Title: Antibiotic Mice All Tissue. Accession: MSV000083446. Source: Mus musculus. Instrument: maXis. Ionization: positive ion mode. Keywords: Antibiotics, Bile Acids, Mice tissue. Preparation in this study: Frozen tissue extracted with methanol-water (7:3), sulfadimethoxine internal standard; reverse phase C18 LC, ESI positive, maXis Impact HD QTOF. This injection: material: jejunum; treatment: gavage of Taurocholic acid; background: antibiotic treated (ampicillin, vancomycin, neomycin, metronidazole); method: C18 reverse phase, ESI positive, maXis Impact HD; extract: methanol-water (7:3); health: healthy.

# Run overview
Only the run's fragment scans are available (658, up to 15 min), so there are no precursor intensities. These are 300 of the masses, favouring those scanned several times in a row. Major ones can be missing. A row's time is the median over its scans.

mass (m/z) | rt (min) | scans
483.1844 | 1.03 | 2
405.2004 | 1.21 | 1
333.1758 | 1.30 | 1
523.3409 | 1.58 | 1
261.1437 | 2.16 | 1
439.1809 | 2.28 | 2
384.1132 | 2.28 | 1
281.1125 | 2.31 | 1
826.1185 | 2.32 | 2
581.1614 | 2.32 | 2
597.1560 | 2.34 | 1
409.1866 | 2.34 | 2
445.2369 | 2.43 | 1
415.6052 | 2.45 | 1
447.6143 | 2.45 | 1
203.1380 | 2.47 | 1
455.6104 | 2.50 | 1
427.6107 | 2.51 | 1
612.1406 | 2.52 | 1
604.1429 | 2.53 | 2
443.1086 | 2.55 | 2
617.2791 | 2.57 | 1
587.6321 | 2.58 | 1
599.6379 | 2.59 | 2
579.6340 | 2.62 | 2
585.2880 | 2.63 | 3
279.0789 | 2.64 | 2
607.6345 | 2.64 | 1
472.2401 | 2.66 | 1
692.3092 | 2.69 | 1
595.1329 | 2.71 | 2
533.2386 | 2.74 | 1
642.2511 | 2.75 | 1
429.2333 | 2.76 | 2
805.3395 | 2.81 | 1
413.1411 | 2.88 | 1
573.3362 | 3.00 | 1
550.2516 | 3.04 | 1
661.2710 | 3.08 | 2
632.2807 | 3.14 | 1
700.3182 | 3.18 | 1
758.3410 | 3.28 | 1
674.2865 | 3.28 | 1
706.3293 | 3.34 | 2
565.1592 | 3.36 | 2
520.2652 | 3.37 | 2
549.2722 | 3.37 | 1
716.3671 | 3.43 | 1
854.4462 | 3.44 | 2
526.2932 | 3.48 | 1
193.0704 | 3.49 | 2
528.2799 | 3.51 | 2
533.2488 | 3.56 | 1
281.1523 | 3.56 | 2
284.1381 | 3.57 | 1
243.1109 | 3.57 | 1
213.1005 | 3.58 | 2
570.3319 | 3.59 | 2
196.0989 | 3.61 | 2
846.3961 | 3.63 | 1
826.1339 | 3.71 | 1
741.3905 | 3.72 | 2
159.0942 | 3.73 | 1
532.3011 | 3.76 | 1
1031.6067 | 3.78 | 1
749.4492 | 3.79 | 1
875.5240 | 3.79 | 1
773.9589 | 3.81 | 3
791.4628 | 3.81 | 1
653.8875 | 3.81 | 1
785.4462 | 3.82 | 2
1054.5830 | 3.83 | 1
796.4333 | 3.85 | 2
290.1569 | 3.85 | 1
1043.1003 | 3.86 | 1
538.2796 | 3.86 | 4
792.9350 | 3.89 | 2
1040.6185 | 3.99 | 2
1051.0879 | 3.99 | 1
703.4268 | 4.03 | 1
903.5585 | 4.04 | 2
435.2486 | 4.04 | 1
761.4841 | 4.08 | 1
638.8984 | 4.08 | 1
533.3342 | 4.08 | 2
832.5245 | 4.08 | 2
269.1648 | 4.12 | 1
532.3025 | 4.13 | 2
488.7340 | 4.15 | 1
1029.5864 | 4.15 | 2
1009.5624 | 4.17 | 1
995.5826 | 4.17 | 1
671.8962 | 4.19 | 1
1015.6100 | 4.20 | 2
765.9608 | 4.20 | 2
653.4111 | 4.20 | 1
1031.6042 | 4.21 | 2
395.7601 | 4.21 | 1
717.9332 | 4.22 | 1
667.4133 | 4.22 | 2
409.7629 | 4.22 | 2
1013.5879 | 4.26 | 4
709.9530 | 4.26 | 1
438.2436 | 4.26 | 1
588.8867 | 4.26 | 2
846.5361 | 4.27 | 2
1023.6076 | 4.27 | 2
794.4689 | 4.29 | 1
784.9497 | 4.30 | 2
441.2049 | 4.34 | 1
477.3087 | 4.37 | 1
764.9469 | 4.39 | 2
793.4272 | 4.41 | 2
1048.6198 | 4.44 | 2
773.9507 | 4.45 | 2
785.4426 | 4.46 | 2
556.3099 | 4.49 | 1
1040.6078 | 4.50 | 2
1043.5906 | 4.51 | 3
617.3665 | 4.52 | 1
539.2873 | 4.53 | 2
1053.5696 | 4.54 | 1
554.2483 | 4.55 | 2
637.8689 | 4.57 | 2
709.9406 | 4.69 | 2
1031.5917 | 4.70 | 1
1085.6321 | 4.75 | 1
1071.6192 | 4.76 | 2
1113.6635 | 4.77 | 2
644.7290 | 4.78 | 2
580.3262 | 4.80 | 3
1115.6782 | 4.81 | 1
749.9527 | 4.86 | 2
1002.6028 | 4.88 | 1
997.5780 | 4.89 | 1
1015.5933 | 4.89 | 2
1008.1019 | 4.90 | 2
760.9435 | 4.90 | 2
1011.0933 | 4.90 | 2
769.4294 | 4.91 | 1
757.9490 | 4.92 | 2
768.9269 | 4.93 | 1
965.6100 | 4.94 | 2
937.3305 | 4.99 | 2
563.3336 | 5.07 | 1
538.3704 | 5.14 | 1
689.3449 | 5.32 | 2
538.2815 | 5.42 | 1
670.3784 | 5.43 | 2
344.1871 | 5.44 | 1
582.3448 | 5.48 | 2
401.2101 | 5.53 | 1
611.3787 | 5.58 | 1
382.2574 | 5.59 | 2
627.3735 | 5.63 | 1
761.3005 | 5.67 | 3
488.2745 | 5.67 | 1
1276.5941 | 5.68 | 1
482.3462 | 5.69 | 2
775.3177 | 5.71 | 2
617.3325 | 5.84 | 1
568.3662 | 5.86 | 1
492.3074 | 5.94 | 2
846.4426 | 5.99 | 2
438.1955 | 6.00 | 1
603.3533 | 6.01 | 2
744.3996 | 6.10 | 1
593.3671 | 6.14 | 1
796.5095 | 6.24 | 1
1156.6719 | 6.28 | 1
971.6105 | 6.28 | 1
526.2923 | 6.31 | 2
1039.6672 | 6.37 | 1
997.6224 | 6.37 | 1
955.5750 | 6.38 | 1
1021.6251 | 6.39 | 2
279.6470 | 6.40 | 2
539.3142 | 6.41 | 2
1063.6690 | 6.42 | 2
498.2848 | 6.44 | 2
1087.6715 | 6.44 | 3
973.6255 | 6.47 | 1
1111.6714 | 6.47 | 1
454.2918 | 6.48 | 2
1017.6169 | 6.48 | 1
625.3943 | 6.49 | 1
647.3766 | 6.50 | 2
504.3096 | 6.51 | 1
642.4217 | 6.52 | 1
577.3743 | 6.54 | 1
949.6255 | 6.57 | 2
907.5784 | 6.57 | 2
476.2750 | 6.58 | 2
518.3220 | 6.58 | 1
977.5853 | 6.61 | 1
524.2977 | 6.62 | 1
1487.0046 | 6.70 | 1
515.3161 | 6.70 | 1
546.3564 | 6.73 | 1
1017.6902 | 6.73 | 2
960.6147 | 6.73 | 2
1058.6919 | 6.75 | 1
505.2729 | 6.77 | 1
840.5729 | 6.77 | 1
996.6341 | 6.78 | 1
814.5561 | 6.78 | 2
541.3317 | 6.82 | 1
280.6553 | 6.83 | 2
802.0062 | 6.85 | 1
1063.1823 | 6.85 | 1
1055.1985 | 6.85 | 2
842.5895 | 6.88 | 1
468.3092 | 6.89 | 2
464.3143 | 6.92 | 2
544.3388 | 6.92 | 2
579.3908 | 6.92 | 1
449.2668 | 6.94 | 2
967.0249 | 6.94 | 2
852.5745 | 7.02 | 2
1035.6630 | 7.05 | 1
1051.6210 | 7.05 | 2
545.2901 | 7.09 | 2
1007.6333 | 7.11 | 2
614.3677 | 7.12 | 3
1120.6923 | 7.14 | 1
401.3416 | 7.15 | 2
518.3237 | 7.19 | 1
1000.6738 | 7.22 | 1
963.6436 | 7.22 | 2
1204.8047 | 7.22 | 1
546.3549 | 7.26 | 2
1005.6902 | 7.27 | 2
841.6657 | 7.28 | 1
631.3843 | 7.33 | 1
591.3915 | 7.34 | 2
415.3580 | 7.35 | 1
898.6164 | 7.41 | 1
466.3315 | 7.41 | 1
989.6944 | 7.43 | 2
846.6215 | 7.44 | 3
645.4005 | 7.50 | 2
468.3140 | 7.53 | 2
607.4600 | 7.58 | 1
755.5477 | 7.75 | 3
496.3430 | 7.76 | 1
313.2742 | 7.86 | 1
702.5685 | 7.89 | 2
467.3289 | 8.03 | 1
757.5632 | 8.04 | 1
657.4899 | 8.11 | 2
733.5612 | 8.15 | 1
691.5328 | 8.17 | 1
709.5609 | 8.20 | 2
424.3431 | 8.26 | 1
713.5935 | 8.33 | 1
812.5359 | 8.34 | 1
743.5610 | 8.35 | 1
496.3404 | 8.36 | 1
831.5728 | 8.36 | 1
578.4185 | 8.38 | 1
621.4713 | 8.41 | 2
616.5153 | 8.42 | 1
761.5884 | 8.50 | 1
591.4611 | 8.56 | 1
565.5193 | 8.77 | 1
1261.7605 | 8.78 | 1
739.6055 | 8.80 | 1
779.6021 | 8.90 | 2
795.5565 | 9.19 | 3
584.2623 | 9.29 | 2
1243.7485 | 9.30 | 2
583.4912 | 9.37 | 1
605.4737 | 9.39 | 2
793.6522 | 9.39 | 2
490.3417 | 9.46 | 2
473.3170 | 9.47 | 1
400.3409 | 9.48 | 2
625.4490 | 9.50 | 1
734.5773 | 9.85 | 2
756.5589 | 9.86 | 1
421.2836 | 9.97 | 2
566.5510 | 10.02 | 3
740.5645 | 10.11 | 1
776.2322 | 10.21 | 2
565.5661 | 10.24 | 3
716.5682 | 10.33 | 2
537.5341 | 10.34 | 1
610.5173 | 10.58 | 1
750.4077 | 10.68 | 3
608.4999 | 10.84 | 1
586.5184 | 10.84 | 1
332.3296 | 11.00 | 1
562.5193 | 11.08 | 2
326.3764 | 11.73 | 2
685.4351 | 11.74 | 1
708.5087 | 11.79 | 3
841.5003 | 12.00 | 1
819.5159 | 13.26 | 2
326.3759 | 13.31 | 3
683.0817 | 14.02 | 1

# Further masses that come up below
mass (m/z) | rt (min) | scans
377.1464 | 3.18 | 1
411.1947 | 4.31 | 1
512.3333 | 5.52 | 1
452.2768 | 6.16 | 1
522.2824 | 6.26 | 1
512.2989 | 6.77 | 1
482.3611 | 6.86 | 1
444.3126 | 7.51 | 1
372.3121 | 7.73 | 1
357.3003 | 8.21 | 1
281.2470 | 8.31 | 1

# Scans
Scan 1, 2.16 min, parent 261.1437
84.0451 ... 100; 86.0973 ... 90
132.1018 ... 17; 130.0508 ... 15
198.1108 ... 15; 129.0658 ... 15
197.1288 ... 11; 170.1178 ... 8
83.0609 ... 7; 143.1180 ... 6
[M+H]+ of C11H20N2O5. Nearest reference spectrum gamma-Glutamylleucine, CC(C)CC(NC(=O)CCC(N)C(=O)O)C(=O)O; the fit is partial, so an isomer is as likely. (Organic acids and derivatives > Carboxylic acids and derivatives).
Peaks:
- 84.0451 = C4H6NO+
- 86.0973 = C5H12N+
- 130.0508 = C5H8NO3+
- 132.1018 = C6H14NO2+
- 170.1178 = C9H16NO2+
- 197.1288 = C10H17N2O2+

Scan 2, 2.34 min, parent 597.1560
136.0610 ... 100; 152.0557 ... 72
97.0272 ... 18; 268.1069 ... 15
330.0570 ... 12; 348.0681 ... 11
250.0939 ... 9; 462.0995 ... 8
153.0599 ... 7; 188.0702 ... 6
Tentatively Nc1ncnc2c1ncn2C1OC(COP(=O)(O)OC2C(CO)OC(n3cnc4c(N)ncnc43)C2O)C(O)C1O or a related isomer (C20H25N10O10P, [M+H]+). Class: Purine nucleotides.
Chance of each structure for C20H25N10O10P [M+H]+:
- Nc1ncnc2c1ncn2C1OC(COP(=O)(O)OC2C(CO)OC(n3cnc4c(N)ncnc43)C2O)C(O)C1O 31%
- Nc1ncnc2c1ncn2C1OC(COP(=O)(O)OC2C(O)C(CO)OC2n2cnc3c(N)ncnc32)C(O)C1O 10%
- Nc1ncnc2c1ncn2C1OC(COP(=O)(O)OCC2OC(n3cnc4c(N)ncnc43)C(O)C2O)C(O)C1O 4%
- COC1OC(n2cnc3c(N)ncnc32)C(O)C1OP(=O)(O)OCC1OC(n2cnc3c(N)ncnc32)C(O)C1O 4%
- something else 51%

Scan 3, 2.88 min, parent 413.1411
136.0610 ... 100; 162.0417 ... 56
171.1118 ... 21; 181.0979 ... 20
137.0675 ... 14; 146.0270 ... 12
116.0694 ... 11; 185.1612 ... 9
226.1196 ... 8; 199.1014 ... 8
[M+H]+ of C15H20N6O8; best candidate, uncertain: N6-Threonylcarbamoyladenosine, CC(O)C(NC(=O)Nc1ncnc2c1ncn2C1OC(CO)C(O)C1O)C(=O)O. Class: Purine nucleosides.
Peaks:
- 181.0979 = C9H13N2O2+
- 226.1196 = C10H16N3O3+
Chance of each structure for C15H20N6O8 [M+H]+:
- N6-Threonylcarbamoyladenosine, CC(O)C(NC(=O)Nc1ncnc2c1ncn2C1OC(CO)C(O)C1O)C(=O)O 53%
- something else 47%

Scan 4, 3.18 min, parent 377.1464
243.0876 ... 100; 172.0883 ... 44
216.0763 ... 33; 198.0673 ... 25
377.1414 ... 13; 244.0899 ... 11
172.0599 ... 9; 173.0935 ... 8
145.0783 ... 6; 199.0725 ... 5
[M+H]+ of C17H20N4O6. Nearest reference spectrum Riboflavin, c12nc(=O)[nH]c(=O)c-1nc1cc(C)c(C)cc1n2CC(O)C(O)C(O)CO; the fit is partial, so an isomer is as likely. Class: Organoheterocyclic compounds / Pteridines and derivatives.
Peaks:
- 145.0783 = C9H9N2+
- 172.0883 = C10H10N3+
- 198.0673 = C11H8N3O+
- 216.0763 = C11H10N3O2+

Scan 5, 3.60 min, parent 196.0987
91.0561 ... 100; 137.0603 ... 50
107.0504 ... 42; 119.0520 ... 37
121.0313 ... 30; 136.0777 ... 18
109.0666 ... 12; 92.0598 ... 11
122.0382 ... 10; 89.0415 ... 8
[M+H]+ of C10H13NO3; probably Tyrosine methyl ester, COC(=O)C(N)Cc1ccc(O)cc1 or a near isomer.
Peaks:
- 91.0561 = C7H7+
- 107.0504 = C7H7O+
- 109.0666 = C7H9O+
- 136.0777 = C8H10NO+
- 137.0603 = C8H9O2+
Chance of each structure for C10H13NO3 [M+H]+:
- Tyrosine methyl ester, COC(=O)C(N)Cc1ccc(O)cc1 29%
- something else 71%

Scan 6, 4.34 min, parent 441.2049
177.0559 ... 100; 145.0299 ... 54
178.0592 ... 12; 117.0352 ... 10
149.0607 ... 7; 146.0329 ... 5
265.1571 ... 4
Tentative: Diferuloyl putrescine (C24H28N2O6, [M+H]+), COc1cc(C=CC(=O)NCCCCNC(=O)C=Cc2ccc(O)c(OC)c2)ccc1O, or a close isomer.
Peaks:
- 117.0352 = C8H5O+
- 145.0299 = C9H5O2+
- 149.0607 = C9H9O2+
- 177.0559 = C10H9O3+

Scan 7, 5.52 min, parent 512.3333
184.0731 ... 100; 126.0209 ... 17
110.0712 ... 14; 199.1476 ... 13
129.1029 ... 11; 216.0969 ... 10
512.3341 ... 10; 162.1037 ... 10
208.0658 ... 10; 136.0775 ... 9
A weak lead: LPC 16:0;O, C24H50NO8P, [M+H]+. A better scan would help confirm this.
Peaks:
- 126.0209 = C5H4NO3+
- 136.0775 = C8H10NO+
- 184.0731 = C5H15NO4P+
- 199.1476 = C15H19+
- 512.3341 = precursor

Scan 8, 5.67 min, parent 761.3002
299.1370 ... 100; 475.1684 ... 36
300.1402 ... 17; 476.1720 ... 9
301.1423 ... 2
Tentatively Bilirubin glucuronide, C=CC1=C(C)C(=Cc2[nH]c(Cc3[nH]c(C=C4NC(=O)C(C)=C4C=C)c(C)c3CCC(=O)O)c(CCC(=O)OC3OC(C(=O)O)C(O)C(O)C3O)c2C)NC1=O or a related isomer (C39H44N4O12, [M+H]+). Class: Tetrapyrroles and derivatives.
Chance of each structure for C39H44N4O12 [M+H]+:
- Bilirubin glucuronide, C=CC1=C(C)C(=Cc2[nH]c(Cc3[nH]c(C=C4NC(=O)C(C)=C4C=C)c(C)c3CCC(=O)O)c(CCC(=O)OC3OC(C(=O)O)C(O)C(O)C3O)c2C)NC1=O 23%
- mono(glucosyluronic acid)bilirubin, C=CC1=C(C)C(=Cc2[nH]c(Cc3[nH]c(C=C4NC(=O)C(C)=C4C=C)c(C)c3CCC(=O)OC3OC(C(=O)O)C(O)C(O)C3O)c(CCC(=O)O)c2C)NC1=O 21%
- C=CC1=C(C)C(=Cc2[nH]c(Cc3[nH]c(C=C4NC(=O)C(C)=C4C=C)c(C)c3CCC(=O)O)c(CCC(=O)OC3C(O)C(O)OC(C(=O)O)C3O)c2C)NC1=O 3%
- C=CC1=C(C)C(=Cc2[nH]c(Cc3[nH]c(C=C4NC(=O)C(C)=C4C=C)c(C)c3CCC(=O)O)c(CCC(=O)OC3C(O)OC(C(=O)O)C(O)C3O)c2C)NC1=O 3%
- something else 50%

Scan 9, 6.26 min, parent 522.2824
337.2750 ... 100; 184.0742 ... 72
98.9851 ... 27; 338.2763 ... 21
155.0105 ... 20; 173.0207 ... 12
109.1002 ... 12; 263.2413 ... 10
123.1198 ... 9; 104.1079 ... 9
A weak lead: LPS 18:2, C24H44NO9P, [M+H]+. A better scan would help confirm this.
Peaks:
- 98.9851 = H4O4P+
- 104.1079 = C5H14NO+
- 109.1002 = C8H13+
- 155.0105 = C3H8O5P+
- 173.0207 = C3H10O6P+
- 184.0742 = C5H15NO4P+
- 337.2750 = C21H37O3+

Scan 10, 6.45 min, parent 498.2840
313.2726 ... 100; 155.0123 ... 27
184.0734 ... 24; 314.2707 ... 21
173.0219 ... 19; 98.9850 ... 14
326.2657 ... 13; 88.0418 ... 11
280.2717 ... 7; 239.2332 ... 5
A weak lead: LPS 16:0, C22H44NO9P, [M+H]+.
Peaks:
- 98.9850 = H4O4P+
- 173.0219 = C3H10O6P+
- 184.0734 = C5H15NO4P+
- 313.2726 = C19H37O3+
- 314.2707 = C18H36NO3+

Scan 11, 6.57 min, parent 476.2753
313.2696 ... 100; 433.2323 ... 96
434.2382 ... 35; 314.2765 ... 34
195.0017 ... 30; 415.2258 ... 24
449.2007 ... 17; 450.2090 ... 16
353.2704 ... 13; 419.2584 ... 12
A weak lead: LPE 16:0, C21H44NO7P, [M+Na]+.
Peaks:
- 415.2258 = C19H37NaO6P+
- 433.2323 = C19H39NaO7P+

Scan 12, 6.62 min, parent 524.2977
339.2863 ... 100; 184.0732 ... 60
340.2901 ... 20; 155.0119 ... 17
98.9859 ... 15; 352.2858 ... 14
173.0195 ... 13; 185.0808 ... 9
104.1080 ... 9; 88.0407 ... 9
A weak lead: LPS 18:1, C24H46NO9P, [M+H]+.
Peaks:
- 88.0407 = C3H6NO2+
- 98.9859 = H4O4P+
- 104.1080 = C5H14NO+
- 184.0732 = C5H15NO4P+
- 185.0808 = C9H13O4+
- 352.2858 = C21H38NO3+

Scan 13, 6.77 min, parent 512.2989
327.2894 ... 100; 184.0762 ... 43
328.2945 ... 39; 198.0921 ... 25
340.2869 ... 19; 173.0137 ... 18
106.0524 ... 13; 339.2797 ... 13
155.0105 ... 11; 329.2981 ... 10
A weak lead: LPS 17:0, C23H46NO9P, [M+H]+.
Peaks:
- 155.0105 = C3H8O5P+
- 327.2894 = C20H39O3+
- 340.2869 = C20H38NO3+

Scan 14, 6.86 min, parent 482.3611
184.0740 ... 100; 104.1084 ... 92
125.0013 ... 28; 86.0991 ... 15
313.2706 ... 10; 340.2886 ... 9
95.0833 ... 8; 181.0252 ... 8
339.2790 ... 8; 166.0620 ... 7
C24H52NO6P, [M+H]+: LPC O-16:0 or an isomer (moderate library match). Branching and the place of the chain on the backbone are not determined. Compound class: ether lysophosphatidylcholine.
Peaks:
- 104.1084 = C5H14NO+
- 125.0013 = C2H6O4P+
- 166.0620 = C5H13NO3P+
- 184.0740 = C5H15NO4P+

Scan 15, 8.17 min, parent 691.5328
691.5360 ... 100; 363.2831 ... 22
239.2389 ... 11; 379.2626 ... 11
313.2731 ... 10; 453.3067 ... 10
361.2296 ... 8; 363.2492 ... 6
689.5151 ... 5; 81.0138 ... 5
A weak lead: PA 35:0, C38H75O8P, [M+H]+. A better scan would help confirm this.
Peaks:
- 239.2389 = C16H31O+
- 313.2731 = C19H37O3+
- 691.5360 = precursor

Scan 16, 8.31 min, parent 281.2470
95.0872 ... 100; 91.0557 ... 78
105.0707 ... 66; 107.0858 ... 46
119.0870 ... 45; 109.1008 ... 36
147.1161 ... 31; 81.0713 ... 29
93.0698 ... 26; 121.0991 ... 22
A weak lead: FA 18:2, C18H32O2, [M+H]+.
Peaks:
- 81.0713 = C6H9+
- 91.0557 = C7H7+
- 93.0698 = C7H9+
- 95.0872 = C7H11+
- 105.0707 = C8H9+
- 107.0858 = C8H11+
- 109.1008 = C8H13+
- 119.0870 = C9H11+
- 147.1161 = C11H15+

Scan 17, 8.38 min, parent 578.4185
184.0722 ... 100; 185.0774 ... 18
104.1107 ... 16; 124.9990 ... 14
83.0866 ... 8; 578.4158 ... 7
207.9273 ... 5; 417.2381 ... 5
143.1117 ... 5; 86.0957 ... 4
Lipid LPC 22:1 (C30H60NO7P, [M+H]+); chains and positions are not fixed.
Peaks:
- 83.0866 = C6H11+
- 86.0957 = C5H12N+
- 124.9990 = C2H6O4P+
- 184.0722 = C5H15NO4P+
- 578.4158 = precursor

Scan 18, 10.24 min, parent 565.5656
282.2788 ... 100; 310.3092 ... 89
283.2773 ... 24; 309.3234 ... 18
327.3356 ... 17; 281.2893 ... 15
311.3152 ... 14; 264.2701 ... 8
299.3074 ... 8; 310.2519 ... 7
[M+H]+ of C36H72N2O2; probably N-[2-(hexadecanoylamino)ethyl]octadecanamide, CCCCCCCCCCCCCCCCCC(=O)NCCNC(=O)CCCCCCCCCCCCCCC or a near isomer. Class: Fatty Acyls.
Peaks:
- 264.2701 = C18H34N+
- 282.2788 = C18H36NO+
- 283.2773 = C17H35N2O+
- 299.3074 = C18H39N2O+
- 310.3092 = C20H40NO+
- 327.3356 = C20H43N2O+

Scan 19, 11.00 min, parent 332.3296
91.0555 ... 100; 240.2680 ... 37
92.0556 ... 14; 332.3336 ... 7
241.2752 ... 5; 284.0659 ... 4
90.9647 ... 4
[M]+ of C23H42N: Benzyl-dimethyl-tetradecylammonium, CCCCCCCCCCCCCC[N+](C)(C)Cc1ccccc1, or an isomer much like it. Class: Benzene and substituted derivatives.
Peaks:
- 91.0555 = C7H7+
- 240.2680 = C16H34N+
- 332.3336 = precursor
Chance of each structure for C23H42N [M]+:
- Benzyl-dimethyl-tetradecylammonium, CCCCCCCCCCCCCC[N+](C)(C)Cc1ccccc1 47%
- something else 53%

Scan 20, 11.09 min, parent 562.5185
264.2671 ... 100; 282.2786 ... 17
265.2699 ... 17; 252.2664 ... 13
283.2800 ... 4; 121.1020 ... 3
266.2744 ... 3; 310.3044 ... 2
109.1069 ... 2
[M+H]+ of Cer 18:1;O2/18:2, C36H67NO3 (rule-based lipid annotation).
Peaks:
- 264.2671 = C18H34N+
- 282.2786 = C18H36NO+

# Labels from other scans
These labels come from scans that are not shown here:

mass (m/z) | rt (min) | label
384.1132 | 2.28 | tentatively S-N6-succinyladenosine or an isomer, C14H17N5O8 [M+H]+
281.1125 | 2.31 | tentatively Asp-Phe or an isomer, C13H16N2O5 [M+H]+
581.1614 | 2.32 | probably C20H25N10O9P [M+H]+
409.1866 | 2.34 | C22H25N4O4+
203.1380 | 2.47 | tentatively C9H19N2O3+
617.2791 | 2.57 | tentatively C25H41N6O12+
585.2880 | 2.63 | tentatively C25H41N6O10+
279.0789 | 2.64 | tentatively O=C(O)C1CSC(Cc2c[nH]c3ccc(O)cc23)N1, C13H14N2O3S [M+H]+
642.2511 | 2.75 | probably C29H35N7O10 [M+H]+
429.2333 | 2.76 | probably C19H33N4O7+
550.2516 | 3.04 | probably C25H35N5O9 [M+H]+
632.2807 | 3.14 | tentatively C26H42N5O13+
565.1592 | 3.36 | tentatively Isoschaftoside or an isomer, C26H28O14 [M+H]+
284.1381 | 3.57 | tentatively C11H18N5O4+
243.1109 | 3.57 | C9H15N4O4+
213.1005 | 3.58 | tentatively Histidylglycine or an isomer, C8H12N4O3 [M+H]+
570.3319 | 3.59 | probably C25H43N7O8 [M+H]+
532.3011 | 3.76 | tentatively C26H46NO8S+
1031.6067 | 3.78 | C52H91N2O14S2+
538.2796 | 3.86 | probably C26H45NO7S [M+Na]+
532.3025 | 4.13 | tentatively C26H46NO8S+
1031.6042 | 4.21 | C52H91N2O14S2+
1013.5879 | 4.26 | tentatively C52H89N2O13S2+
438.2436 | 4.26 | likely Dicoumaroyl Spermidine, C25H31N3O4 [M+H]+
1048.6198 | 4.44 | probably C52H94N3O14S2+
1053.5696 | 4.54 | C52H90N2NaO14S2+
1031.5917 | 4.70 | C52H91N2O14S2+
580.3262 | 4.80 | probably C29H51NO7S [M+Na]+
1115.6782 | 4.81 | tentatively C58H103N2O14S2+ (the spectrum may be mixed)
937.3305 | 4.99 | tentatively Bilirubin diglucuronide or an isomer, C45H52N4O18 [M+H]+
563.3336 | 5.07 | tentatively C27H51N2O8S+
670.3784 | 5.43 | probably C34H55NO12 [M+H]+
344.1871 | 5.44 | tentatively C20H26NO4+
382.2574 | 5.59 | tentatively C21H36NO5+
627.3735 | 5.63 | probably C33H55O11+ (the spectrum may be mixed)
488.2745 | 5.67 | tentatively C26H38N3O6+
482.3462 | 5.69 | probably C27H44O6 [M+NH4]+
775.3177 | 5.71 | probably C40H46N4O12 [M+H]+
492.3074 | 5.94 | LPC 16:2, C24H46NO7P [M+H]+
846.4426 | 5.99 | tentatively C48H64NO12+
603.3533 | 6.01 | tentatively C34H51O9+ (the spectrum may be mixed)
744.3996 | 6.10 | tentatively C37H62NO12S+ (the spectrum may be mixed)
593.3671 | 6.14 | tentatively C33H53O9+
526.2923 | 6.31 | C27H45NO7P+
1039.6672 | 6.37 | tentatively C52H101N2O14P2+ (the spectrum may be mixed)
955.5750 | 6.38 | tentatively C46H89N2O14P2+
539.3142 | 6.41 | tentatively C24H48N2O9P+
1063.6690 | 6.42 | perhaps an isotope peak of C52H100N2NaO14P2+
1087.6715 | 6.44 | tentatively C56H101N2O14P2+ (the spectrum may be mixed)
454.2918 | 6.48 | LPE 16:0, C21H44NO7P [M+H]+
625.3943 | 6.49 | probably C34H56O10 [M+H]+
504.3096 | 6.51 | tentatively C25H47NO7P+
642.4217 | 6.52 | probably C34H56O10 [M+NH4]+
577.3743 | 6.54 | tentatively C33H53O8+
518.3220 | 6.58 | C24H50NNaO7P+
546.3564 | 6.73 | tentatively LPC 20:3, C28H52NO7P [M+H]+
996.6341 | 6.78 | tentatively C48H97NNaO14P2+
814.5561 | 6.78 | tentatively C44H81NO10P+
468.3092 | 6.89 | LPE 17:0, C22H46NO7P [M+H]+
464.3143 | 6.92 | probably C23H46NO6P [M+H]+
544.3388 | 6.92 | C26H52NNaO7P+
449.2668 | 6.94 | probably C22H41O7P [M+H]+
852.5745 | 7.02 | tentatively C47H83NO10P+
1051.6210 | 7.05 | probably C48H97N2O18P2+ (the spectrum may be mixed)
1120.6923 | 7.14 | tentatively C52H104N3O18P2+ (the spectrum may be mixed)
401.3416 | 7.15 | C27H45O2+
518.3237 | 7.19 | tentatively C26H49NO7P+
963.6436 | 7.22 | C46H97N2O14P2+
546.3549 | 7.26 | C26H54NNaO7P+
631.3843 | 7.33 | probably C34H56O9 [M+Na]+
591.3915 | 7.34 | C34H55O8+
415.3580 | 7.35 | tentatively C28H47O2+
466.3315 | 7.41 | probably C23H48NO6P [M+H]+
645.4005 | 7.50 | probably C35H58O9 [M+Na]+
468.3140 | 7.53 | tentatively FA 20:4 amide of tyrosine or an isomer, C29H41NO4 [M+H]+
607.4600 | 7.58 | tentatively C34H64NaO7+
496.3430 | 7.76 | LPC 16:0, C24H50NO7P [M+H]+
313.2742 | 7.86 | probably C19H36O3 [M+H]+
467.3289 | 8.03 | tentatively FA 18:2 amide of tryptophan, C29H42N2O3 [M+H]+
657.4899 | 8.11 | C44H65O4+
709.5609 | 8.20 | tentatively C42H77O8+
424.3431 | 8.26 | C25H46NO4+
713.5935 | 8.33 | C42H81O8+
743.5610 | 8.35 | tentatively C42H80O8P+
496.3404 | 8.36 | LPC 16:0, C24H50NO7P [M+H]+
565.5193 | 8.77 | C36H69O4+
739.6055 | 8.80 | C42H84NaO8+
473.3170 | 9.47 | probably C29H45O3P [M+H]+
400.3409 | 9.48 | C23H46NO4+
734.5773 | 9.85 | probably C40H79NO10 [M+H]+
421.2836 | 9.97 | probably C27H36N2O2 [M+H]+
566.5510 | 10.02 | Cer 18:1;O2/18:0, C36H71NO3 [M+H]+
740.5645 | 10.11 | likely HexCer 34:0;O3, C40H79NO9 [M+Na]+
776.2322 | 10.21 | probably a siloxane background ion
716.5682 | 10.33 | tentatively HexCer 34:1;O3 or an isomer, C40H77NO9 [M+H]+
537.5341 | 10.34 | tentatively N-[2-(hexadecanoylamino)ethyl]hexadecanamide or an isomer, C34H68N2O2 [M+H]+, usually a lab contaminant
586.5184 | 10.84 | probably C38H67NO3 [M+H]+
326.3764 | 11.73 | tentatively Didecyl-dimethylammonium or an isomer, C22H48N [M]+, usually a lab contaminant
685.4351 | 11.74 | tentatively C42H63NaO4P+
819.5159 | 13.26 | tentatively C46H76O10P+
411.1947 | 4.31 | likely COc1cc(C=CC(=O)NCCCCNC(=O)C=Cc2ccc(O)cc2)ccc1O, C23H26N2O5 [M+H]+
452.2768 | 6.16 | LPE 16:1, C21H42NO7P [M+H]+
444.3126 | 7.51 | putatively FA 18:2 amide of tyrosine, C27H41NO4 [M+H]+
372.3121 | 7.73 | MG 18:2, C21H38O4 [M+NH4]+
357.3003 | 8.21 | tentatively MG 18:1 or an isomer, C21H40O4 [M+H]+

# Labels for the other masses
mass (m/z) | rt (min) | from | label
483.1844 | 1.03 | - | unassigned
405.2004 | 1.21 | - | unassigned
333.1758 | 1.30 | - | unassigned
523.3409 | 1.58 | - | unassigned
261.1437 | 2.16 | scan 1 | tentatively gamma-Glutamylleucine or an isomer, C11H20N2O5 [M+H]+
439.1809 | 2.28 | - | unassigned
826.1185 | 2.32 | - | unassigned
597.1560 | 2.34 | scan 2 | tentatively Nc1ncnc2c1ncn2C1OC(COP(=O)(O)OC2C(CO)OC(n3cnc4c(N)ncnc43)C2O)C(O)C1O or an isomer, C20H25N10O10P [M+H]+
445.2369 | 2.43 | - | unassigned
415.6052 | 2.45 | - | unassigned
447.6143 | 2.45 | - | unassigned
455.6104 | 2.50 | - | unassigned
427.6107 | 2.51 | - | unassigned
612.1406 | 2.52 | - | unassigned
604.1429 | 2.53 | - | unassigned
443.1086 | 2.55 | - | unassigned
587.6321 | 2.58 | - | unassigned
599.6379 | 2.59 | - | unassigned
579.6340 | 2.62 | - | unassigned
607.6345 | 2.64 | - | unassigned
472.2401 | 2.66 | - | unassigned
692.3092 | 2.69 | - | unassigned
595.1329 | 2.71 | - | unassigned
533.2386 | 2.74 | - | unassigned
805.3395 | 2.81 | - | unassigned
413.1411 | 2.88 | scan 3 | tentatively N6-Threonylcarbamoyladenosine, C15H20N6O8 [M+H]+
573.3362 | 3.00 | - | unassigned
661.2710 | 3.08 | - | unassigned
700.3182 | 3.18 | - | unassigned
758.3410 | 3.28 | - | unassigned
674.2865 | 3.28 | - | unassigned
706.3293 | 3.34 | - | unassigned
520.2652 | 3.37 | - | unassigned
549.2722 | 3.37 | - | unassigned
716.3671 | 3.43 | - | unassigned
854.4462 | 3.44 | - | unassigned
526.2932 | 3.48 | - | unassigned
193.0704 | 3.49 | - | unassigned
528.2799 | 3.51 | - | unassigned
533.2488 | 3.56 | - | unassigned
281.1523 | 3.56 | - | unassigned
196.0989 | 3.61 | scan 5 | likely Tyrosine methyl ester or an isomer, C10H13NO3 [M+H]+
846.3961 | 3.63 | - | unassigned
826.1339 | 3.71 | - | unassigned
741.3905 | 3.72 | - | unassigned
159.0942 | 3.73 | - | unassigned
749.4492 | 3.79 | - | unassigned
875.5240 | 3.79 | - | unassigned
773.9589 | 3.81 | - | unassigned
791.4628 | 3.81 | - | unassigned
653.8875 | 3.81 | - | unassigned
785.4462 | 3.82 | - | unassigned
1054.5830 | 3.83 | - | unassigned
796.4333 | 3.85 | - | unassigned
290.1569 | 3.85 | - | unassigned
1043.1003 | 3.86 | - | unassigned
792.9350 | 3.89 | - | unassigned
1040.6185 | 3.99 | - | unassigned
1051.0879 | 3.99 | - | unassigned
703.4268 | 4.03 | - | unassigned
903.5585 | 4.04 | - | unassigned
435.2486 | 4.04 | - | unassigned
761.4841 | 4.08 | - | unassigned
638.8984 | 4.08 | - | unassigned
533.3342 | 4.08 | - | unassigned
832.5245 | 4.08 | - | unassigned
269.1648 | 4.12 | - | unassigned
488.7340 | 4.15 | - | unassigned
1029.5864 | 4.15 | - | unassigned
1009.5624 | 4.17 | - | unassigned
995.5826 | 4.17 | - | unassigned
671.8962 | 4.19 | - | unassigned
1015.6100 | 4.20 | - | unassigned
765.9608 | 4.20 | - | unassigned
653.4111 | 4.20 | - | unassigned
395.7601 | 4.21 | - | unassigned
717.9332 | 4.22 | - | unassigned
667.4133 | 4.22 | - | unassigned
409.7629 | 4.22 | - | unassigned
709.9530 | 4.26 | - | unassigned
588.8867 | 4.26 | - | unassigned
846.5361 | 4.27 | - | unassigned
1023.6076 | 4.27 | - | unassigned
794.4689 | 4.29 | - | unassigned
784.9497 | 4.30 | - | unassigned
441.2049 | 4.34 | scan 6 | tentatively Diferuloyl putrescine or an isomer, C24H28N2O6 [M+H]+
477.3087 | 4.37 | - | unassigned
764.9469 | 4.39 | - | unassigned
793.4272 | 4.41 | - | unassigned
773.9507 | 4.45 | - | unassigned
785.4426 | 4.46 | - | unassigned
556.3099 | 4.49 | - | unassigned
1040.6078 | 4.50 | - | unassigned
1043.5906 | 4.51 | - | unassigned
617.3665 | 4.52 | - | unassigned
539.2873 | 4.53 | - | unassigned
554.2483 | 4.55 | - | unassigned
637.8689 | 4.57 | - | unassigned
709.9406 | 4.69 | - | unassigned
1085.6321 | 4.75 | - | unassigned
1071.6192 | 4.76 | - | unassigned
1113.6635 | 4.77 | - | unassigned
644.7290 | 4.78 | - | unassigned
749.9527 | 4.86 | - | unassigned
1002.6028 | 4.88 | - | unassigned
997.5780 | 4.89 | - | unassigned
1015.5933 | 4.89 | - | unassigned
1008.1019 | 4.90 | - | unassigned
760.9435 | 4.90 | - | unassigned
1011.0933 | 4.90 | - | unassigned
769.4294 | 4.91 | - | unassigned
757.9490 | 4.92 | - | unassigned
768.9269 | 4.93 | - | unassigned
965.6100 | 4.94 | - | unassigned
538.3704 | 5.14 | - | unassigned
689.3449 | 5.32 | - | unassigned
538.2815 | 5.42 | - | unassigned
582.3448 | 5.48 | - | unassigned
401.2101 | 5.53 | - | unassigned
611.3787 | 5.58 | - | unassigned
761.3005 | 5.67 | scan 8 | tentatively Bilirubin glucuronide or an isomer, C39H44N4O12 [M+H]+
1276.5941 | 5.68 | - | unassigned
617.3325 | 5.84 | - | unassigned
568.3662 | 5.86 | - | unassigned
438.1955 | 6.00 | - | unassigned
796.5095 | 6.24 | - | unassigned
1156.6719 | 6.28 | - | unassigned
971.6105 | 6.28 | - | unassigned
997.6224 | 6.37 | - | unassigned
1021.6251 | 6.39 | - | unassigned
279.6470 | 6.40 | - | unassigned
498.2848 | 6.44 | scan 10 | tentatively LPS 16:0, C22H44NO9P [M+H]+
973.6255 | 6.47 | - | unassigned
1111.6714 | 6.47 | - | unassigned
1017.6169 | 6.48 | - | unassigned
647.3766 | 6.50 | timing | probably [M+Na]+ of the molecule that gives 625.3943 (C34H56O10)
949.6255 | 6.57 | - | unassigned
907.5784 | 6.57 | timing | probably [2M+H]+ of the molecule that gives 476.2750 (tentatively LPE 16:0)
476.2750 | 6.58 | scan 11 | tentatively LPE 16:0, C21H44NO7P [M+Na]+
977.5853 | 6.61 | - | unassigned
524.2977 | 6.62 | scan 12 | tentatively LPS 18:1, C24H46NO9P [M+H]+
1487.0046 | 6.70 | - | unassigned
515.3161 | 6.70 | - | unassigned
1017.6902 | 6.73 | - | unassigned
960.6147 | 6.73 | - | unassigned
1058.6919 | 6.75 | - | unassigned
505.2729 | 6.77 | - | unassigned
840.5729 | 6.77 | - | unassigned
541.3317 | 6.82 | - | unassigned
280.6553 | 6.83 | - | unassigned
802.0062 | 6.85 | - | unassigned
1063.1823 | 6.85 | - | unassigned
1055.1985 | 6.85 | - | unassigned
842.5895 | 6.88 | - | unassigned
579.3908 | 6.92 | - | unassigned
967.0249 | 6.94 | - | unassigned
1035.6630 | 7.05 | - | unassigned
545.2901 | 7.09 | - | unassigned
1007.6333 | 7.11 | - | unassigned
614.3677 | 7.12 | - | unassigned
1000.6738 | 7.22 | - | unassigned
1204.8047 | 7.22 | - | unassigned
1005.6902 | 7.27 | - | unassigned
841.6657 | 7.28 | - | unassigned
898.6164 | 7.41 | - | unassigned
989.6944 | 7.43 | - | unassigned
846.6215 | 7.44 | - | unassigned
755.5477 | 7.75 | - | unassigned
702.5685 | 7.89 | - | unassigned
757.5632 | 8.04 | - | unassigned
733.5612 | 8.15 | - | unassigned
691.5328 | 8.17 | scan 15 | tentatively PA 35:0, C38H75O8P [M+H]+
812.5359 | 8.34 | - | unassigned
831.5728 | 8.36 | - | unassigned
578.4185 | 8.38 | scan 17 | LPC 22:1, C30H60NO7P [M+H]+
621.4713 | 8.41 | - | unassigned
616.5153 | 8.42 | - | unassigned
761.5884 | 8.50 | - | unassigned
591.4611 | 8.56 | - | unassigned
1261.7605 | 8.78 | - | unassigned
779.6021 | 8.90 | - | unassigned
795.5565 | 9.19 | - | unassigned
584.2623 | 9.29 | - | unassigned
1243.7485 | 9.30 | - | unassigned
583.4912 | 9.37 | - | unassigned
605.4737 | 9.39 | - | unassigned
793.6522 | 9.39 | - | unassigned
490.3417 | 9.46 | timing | probably [M+NH4]+ of the molecule that gives 473.3170 (C29H45O3P)
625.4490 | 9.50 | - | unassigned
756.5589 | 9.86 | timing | probably [M+Na]+ of the molecule that gives 734.5773 (C40H79NO10)
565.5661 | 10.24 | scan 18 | likely N-[2-(hexadecanoylamino)ethyl]octadecanamide or an isomer, C36H72N2O2 [M+H]+, usually a lab contaminant
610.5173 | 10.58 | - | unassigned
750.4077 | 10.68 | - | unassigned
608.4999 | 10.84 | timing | probably [M+Na]+ of the molecule that gives 586.5184 (C38H67NO3)
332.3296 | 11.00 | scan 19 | Benzyl-dimethyl-tetradecylammonium or an isomer, C23H42N [M]+, usually a lab contaminant
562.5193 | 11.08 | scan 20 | Cer 18:1;O2/18:2, C36H67NO3 [M+H]+
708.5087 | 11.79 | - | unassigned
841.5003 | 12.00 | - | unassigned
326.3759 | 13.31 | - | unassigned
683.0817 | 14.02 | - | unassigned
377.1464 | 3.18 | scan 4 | tentatively Riboflavin or an isomer, C17H20N4O6 [M+H]+
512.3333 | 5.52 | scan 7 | tentatively LPC 16:0;O, C24H50NO8P [M+H]+
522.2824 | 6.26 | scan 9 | tentatively LPS 18:2, C24H44NO9P [M+H]+
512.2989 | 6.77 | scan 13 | tentatively LPS 17:0, C23H46NO9P [M+H]+
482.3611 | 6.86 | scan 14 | tentatively LPC O-16:0 or an isomer, C24H52NO6P [M+H]+
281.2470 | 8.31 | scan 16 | tentatively FA 18:2, C18H32O2 [M+H]+

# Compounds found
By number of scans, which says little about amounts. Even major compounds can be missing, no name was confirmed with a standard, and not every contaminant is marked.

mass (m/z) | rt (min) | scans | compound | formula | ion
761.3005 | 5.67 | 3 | tentatively Bilirubin glucuronide or an isomer | C39H44N4O12 | [M+H]+
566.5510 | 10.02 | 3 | Cer 18:1;O2/18:0 | C36H71NO3 | [M+H]+
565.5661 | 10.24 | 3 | likely N-[2-(hexadecanoylamino)ethyl]octadecanamide or an isomer, usually a lab contaminant | C36H72N2O2 | [M+H]+
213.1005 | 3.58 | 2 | tentatively Histidylglycine or an isomer | C8H12N4O3 | [M+H]+
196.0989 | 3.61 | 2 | likely Tyrosine methyl ester or an isomer | C10H13NO3 | [M+H]+
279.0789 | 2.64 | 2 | tentatively O=C(O)C1CSC(Cc2c[nH]c3ccc(O)cc23)N1 | C13H14N2O3S | [M+H]+
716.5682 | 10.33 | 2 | tentatively HexCer 34:1;O3 or an isomer | C40H77NO9 | [M+H]+
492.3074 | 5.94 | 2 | LPC 16:2 | C24H46NO7P | [M+H]+
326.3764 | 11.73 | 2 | tentatively Didecyl-dimethylammonium or an isomer, usually a lab contaminant | C22H48N | [M]+
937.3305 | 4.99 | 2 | tentatively Bilirubin diglucuronide or an isomer | C45H52N4O18 | [M+H]+
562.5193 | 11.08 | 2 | Cer 18:1;O2/18:2 | C36H67NO3 | [M+H]+
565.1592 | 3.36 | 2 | tentatively Isoschaftoside or an isomer | C26H28O14 | [M+H]+
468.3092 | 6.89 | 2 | LPE 17:0 | C22H46NO7P | [M+H]+
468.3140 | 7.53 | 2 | tentatively FA 20:4 amide of tyrosine or an isomer | C29H41NO4 | [M+H]+
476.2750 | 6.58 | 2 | tentatively LPE 16:0 | C21H44NO7P | [M+Na]+
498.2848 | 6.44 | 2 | tentatively LPS 16:0 | C22H44NO9P | [M+H]+
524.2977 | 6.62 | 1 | tentatively LPS 18:1 | C24H46NO9P | [M+H]+
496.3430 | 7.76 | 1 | LPC 16:0 | C24H50NO7P | [M+H]+
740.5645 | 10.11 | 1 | likely HexCer 34:0;O3 | C40H79NO9 | [M+Na]+
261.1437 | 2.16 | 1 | tentatively gamma-Glutamylleucine or an isomer | C11H20N2O5 | [M+H]+
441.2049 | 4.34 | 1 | tentatively Diferuloyl putrescine or an isomer | C24H28N2O6 | [M+H]+
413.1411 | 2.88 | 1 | tentatively N6-Threonylcarbamoyladenosine | C15H20N6O8 | [M+H]+
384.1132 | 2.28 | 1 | tentatively S-N6-succinyladenosine or an isomer | C14H17N5O8 | [M+H]+
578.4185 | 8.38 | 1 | LPC 22:1 | C30H60NO7P | [M+H]+
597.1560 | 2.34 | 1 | tentatively Nc1ncnc2c1ncn2C1OC(COP(=O)(O)OC2C(CO)OC(n3cnc4c(N)ncnc43)C2O)C(O)C1O or an isomer | C20H25N10O10P | [M+H]+
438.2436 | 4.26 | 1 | likely Dicoumaroyl Spermidine | C25H31N3O4 | [M+H]+
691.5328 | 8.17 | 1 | tentatively PA 35:0 | C38H75O8P | [M+H]+
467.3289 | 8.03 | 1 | tentatively FA 18:2 amide of tryptophan | C29H42N2O3 | [M+H]+
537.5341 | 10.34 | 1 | tentatively N-[2-(hexadecanoylamino)ethyl]hexadecanamide or an isomer, usually a lab contaminant | C34H68N2O2 | [M+H]+
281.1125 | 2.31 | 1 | tentatively Asp-Phe or an isomer | C13H16N2O5 | [M+H]+
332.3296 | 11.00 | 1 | Benzyl-dimethyl-tetradecylammonium or an isomer, usually a lab contaminant | C23H42N | [M]+
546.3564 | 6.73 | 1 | tentatively LPC 20:3 | C28H52NO7P | [M+H]+
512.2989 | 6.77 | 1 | tentatively LPS 17:0 | C23H46NO9P | [M+H]+
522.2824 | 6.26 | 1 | tentatively LPS 18:2 | C24H44NO9P | [M+H]+
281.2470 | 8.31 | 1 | tentatively FA 18:2 | C18H32O2 | [M+H]+
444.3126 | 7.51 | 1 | putatively FA 18:2 amide of tyrosine | C27H41NO4 | [M+H]+
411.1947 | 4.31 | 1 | likely COc1cc(C=CC(=O)NCCCCNC(=O)C=Cc2ccc(O)cc2)ccc1O | C23H26N2O5 | [M+H]+
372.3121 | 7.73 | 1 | MG 18:2 | C21H38O4 | [M+NH4]+
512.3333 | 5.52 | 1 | tentatively LPC 16:0;O | C24H50NO8P | [M+H]+
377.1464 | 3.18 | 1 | tentatively Riboflavin or an isomer | C17H20N4O6 | [M+H]+
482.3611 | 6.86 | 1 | tentatively LPC O-16:0 or an isomer | C24H52NO6P | [M+H]+
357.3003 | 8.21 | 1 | tentatively MG 18:1 or an isomer | C21H40O4 | [M+H]+
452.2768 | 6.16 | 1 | LPE 16:1 | C21H42NO7P | [M+H]+